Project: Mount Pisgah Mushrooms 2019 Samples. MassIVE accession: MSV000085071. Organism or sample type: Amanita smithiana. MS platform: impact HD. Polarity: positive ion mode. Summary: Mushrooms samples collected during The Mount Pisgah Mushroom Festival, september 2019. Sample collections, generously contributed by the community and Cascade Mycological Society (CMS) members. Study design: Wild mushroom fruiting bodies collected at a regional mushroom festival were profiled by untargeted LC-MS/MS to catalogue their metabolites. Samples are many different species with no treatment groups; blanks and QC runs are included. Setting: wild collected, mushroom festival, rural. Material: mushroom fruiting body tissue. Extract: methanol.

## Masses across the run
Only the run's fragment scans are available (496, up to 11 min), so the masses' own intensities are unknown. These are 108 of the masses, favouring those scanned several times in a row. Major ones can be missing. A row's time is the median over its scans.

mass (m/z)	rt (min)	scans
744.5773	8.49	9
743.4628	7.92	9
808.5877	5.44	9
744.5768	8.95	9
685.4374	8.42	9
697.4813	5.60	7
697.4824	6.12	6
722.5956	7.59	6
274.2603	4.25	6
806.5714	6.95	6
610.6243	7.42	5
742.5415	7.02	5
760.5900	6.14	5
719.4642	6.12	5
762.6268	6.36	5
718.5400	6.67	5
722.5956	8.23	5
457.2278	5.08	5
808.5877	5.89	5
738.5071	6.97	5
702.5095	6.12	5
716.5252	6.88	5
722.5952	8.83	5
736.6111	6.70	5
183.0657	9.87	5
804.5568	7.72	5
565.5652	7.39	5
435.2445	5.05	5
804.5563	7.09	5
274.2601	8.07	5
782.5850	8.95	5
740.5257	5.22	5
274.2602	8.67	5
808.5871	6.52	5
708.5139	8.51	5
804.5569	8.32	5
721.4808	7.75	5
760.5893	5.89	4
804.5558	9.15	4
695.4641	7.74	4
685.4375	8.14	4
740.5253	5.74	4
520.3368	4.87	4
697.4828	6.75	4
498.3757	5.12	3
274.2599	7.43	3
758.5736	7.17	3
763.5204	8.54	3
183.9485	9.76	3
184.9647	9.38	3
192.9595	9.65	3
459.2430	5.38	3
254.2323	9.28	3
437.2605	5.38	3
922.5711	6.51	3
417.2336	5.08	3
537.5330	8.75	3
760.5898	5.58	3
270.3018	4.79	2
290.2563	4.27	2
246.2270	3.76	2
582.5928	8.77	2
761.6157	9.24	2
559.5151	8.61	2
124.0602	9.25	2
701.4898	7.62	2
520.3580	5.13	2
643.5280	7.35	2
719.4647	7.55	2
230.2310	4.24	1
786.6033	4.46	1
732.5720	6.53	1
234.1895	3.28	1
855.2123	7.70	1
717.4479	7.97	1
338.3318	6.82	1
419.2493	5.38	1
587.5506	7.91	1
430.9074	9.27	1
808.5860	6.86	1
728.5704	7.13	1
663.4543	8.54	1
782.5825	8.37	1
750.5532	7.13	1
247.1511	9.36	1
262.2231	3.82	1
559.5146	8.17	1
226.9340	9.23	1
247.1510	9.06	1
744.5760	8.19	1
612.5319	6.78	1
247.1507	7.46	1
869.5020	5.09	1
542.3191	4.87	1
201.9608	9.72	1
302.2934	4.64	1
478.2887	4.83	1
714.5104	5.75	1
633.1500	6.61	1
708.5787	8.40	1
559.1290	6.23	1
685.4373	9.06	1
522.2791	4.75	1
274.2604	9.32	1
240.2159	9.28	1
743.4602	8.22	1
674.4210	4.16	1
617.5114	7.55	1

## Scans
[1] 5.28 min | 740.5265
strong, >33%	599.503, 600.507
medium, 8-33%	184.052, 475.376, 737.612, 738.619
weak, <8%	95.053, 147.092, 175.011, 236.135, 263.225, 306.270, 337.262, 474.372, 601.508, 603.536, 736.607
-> PE 36:4, C41H74NO8P, [M+H]+; phosphatidylethanolamine by its class-specific fragments. Sum composition; the individual chains are not resolved.
Peaks:
m/z 474.372 C26H53NO4P+
m/z 475.376 C30H51O4+
m/z 599.503 C39H67O4+ (loss of C2H8NO4P)
m/z 603.536 C39H71O4+ (loss of C2H4NO4P)

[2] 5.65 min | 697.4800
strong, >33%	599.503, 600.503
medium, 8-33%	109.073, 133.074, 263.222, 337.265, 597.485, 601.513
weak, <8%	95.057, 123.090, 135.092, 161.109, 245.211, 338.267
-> Ion C39H70O8P+, likely [M+H]+ of C39H69O8P; structure open. Likely class: Glycerophospholipids.
Peaks:
m/z 245.211 C14H29O3+
m/z 263.222 C14H31O4+
m/z 597.485 C39H65O4+
m/z 599.503 C39H67O4+ (loss of H3PO4)

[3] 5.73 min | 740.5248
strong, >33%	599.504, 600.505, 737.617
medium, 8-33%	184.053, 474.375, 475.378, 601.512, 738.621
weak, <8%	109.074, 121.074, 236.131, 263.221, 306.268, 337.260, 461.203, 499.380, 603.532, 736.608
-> phosphatidylethanolamine; PE 36:4; C41H74NO8P; [M+H]+.
Peaks:
m/z 263.221 C14H31O4+
m/z 475.378 C30H51O4+
m/z 499.380 C32H51O4+
m/z 599.504 C39H67O4+ (loss of C2H8NO4P)
m/z 603.532 C39H71O4+ (loss of C2H4NO4P)

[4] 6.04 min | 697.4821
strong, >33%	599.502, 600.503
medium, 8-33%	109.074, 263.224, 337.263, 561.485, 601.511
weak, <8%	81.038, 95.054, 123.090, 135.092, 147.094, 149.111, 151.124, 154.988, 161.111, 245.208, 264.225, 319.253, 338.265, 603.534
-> Ion C39H70O8P+, likely [M+H]+ of C39H69O8P; structure open. Likely class: Glycerophospholipids.
Peaks:
m/z 561.485 C36H65O4+ (loss of C3H5O4P)
m/z 599.502 C39H67O4+ (loss of H3PO4)

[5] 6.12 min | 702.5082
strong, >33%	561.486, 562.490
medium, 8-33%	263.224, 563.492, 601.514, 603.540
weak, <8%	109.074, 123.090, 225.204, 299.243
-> phosphatidylethanolamine; PE 33:2; C38H72NO8P; [M+H]+. Sum composition; the individual chains are not resolved.
Peaks:
m/z 561.486 C36H65O4+ (loss of C2H8NO4P)

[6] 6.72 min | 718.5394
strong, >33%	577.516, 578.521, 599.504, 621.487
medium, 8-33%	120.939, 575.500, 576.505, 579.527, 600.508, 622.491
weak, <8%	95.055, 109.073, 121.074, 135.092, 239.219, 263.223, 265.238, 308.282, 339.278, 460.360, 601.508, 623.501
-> Fragments are those of a phosphatidylethanolamine. Mass fits PE 34:1, C39H76NO8P, as [M+H]+.
Peaks:
m/z 263.223 C14H31O4+
m/z 575.500 C37H67O4+
m/z 577.516 C37H69O4+ (loss of C2H8NO4P)
m/z 621.487 C34H70O7P+ (loss of C5H7NO)
m/z 623.501 C34H72O7P+ (loss of C5H5NO)

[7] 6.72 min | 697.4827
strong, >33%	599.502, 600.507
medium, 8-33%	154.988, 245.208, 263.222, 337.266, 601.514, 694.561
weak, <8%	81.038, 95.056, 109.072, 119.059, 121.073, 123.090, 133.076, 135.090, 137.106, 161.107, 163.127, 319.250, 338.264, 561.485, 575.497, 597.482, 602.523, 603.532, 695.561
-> Ion C39H70O8P+, likely [M+H]+ of C39H69O8P; structure open. Likely class: Glycerophospholipids.
Peaks:
m/z 263.222 C14H31O4+
m/z 561.485 C36H65O4+ (loss of C3H5O4P)
m/z 599.502 C39H67O4+ (loss of H3PO4)

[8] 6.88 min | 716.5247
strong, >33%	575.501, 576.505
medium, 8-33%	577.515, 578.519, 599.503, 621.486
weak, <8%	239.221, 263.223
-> Fragments are those of a phosphatidylethanolamine. Mass fits PE 34:2, C39H74NO8P, as [M+H]+.
Peaks:
m/z 575.501 C37H67O4+ (loss of C2H8NO4P)
m/z 621.486 C34H70O7P+ (loss of C5H5NO)

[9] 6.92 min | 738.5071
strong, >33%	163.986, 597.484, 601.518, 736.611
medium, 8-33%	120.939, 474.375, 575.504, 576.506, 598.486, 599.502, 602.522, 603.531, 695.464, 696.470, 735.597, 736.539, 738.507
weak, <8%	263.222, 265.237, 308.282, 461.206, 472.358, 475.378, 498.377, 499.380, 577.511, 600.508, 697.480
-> Likely the lipid PE 34:2 (C39H74NO8P, [M+Na]+). Another ion of the same compound would help confirm this.
Peaks:
m/z 263.222 C14H31O4+
m/z 472.358 C26H51NO4P+
m/z 597.484 C37H66NaO4+ (loss of C2H8NO4P)
m/z 599.502 C37H68NaO4+ (loss of C2H6NO4P)
m/z 601.518 C37H70NaO4+ (loss of C2H4NO4P)
m/z 603.531 C37H72NaO4+ (loss of C2H2NO4P)
m/z 695.464 C37H69NaO8P+ (loss of C2H5N)
m/z 738.507 C39H74NNaO8P+ precursor

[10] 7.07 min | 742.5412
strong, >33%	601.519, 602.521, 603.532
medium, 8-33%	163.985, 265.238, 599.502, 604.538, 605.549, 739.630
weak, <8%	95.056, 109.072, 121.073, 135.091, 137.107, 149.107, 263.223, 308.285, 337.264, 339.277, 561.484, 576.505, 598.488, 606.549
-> PE 36:3, C41H76NO8P, [M+H]+; phosphatidylethanolamine by its class-specific fragments.
Peaks:
m/z 263.223 C14H31O4+
m/z 599.502 C39H67O4+
m/z 601.519 C39H69O4+ (loss of C2H8NO4P)
m/z 603.532 C39H71O4+ (loss of C2H6NO4P)
m/z 605.549 C39H73O4+ (loss of C2H4NO4P)
m/z 606.549 C38H72NO4+ (loss of C3H5O4P)

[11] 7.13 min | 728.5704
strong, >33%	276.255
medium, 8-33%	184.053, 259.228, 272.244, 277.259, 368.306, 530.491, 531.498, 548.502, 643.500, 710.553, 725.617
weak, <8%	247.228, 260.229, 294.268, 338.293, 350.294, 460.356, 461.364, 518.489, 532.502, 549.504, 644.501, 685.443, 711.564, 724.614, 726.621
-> Tentatively the lipid HexCer 35:2;O3 (C41H77NO9, [M+H]+). A better scan would help confirm this.
Peaks:
m/z 184.053 C12H8O2+•
m/z 247.228 C14H31O3+
m/z 259.228 C15H31O3+
m/z 276.255 C15H34NO3+
m/z 368.306 C26H40O+•
m/z 530.491 C35H64NO2+ (loss of C6H14O7)
m/z 531.498 C32H67O5+ (loss of C9H11NO4)
m/z 548.502 C35H66NO3+ (loss of C6H12O6)
m/z 549.504 C39H65O+
m/z 710.553 C41H76NO8+ (loss of H2O)

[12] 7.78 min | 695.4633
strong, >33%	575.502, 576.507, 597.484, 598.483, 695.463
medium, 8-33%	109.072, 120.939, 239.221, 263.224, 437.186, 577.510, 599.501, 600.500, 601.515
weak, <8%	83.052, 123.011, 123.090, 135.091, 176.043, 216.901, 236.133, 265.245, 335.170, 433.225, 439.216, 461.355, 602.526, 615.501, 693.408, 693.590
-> Likely the lipid PA 34:2 (C37H69O8P, [M+Na]+).
Peaks:
m/z 575.502 C35H68NaO4+ (loss of C2HO4P)
m/z 597.484 C37H66NaO4+ (loss of H3PO4)
m/z 599.501 C37H68NaO4+ (loss of HO4P)
m/z 695.463 C37H69NaO8P+ precursor

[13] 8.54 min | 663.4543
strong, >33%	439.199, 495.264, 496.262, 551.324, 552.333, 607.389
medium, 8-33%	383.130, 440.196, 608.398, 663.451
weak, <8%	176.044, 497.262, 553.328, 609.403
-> [M+H]+ of C42H63O4P, probably Tris(2,4-di-tert-butylphenyl)phosphate, CC(C)(C)c1ccc(OP(=O)(Oc2ccc(C(C)(C)C)cc2C(C)(C)C)Oc2ccc(C(C)(C)C)cc2C(C)(C)C)c(C(C)(C)C)c1. Likely class: Organic phosphoric acids and derivatives.
Structure candidates for C42H63O4P [M+H]+, most likely first:
Tris(2,4-di-tert-butylphenyl)phosphate, CC(C)(C)c1ccc(OP(=O)(Oc2ccc(C(C)(C)C)cc2C(C)(C)C)Oc2ccc(C(C)(C)C)cc2C(C)(C)C)c(C(C)(C)C)c1 (0.83)
none of these (0.17)
Peaks:
m/z 495.264 C30H40O4P+ (loss of C12H24)
m/z 552.333 C34H49O4P+•
m/z 607.389 C38H56O4P+ (loss of C4H8)
m/z 608.398 C38H57O4P+•
m/z 663.451 C42H64O4P+ precursor

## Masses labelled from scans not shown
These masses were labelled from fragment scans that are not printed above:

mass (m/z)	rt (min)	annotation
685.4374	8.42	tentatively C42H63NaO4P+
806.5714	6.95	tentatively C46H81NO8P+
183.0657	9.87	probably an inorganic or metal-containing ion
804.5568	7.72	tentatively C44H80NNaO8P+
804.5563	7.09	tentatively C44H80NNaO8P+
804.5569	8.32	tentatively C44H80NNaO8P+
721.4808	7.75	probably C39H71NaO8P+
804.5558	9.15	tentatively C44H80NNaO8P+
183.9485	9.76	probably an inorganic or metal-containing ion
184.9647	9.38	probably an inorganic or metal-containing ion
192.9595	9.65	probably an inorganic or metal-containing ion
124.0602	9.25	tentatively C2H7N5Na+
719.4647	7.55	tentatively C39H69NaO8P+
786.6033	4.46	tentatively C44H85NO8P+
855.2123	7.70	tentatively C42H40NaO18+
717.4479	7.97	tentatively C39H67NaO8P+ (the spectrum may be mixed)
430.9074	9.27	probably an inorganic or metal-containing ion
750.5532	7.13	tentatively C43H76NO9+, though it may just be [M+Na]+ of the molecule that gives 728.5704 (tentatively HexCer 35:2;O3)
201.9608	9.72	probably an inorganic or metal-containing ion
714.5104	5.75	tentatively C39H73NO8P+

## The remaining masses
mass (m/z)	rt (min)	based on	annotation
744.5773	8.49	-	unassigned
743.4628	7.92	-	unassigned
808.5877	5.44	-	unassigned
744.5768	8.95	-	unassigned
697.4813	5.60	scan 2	probably C39H69O8P [M+H]+
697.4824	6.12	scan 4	probably C39H69O8P [M+H]+
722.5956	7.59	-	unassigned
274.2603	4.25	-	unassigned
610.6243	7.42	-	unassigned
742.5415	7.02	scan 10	PE 36:3, C41H76NO8P [M+H]+
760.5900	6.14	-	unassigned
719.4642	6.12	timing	probably [M+Na]+ of the molecule that gives 697.4824 (C39H69O8P)
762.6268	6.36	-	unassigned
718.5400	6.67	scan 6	PE 34:1, C39H76NO8P [M+H]+
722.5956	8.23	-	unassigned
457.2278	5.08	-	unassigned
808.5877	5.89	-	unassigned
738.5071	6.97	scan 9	likely PE 34:2, C39H74NO8P [M+Na]+
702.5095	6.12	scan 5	PE 33:2, C38H72NO8P [M+H]+
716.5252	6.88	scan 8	PE 34:2, C39H74NO8P [M+H]+
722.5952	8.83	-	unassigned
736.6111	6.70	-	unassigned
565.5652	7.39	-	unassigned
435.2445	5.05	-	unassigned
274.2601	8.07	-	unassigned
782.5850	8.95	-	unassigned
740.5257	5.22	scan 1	PE 36:4, C41H74NO8P [M+H]+
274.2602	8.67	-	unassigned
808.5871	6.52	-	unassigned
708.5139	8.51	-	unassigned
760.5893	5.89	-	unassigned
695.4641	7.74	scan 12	likely PA 34:2, C37H69O8P [M+Na]+
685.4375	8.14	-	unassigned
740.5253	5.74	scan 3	PE 36:4, C41H74NO8P [M+H]+
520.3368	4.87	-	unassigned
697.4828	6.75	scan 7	probably C39H69O8P [M+H]+
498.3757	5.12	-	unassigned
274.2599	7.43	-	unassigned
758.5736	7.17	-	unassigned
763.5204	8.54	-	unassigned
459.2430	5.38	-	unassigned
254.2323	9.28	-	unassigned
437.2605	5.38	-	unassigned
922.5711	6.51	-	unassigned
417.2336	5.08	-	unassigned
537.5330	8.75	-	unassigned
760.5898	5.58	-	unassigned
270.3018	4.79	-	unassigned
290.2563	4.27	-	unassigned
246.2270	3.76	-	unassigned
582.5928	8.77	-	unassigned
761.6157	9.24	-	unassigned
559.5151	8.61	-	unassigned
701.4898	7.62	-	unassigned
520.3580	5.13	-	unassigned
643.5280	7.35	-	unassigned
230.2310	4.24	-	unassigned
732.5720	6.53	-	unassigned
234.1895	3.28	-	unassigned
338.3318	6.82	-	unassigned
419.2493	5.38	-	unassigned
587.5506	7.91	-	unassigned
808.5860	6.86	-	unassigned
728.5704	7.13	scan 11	tentatively HexCer 35:2;O3, C41H77NO9 [M+H]+
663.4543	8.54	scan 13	likely Tris(2,4-di-tert-butylphenyl)phosphate, C42H63O4P [M+H]+, usually a lab contaminant
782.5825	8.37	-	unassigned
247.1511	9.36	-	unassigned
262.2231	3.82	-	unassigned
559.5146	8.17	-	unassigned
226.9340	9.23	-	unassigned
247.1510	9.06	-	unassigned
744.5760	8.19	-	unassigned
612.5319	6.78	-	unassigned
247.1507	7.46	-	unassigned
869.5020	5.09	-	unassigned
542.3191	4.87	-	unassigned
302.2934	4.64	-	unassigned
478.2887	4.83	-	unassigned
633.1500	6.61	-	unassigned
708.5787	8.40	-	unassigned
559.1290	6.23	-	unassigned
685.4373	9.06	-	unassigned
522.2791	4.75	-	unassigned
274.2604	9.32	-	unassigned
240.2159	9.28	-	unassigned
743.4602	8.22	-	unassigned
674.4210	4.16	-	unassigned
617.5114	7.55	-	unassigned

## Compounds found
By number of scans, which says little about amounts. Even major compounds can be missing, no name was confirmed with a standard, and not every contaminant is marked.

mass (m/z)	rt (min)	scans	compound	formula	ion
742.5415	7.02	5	PE 36:3	C41H76NO8P	[M+H]+
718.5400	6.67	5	PE 34:1	C39H76NO8P	[M+H]+
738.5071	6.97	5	likely PE 34:2	C39H74NO8P	[M+Na]+
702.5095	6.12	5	PE 33:2	C38H72NO8P	[M+H]+
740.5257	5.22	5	PE 36:4	C41H74NO8P	[M+H]+
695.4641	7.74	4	likely PA 34:2	C37H69O8P	[M+Na]+
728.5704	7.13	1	tentatively HexCer 35:2;O3	C41H77NO9	[M+H]+
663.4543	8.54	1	likely Tris(2,4-di-tert-butylphenyl)phosphate, usually a lab contaminant	C42H63O4P	[M+H]+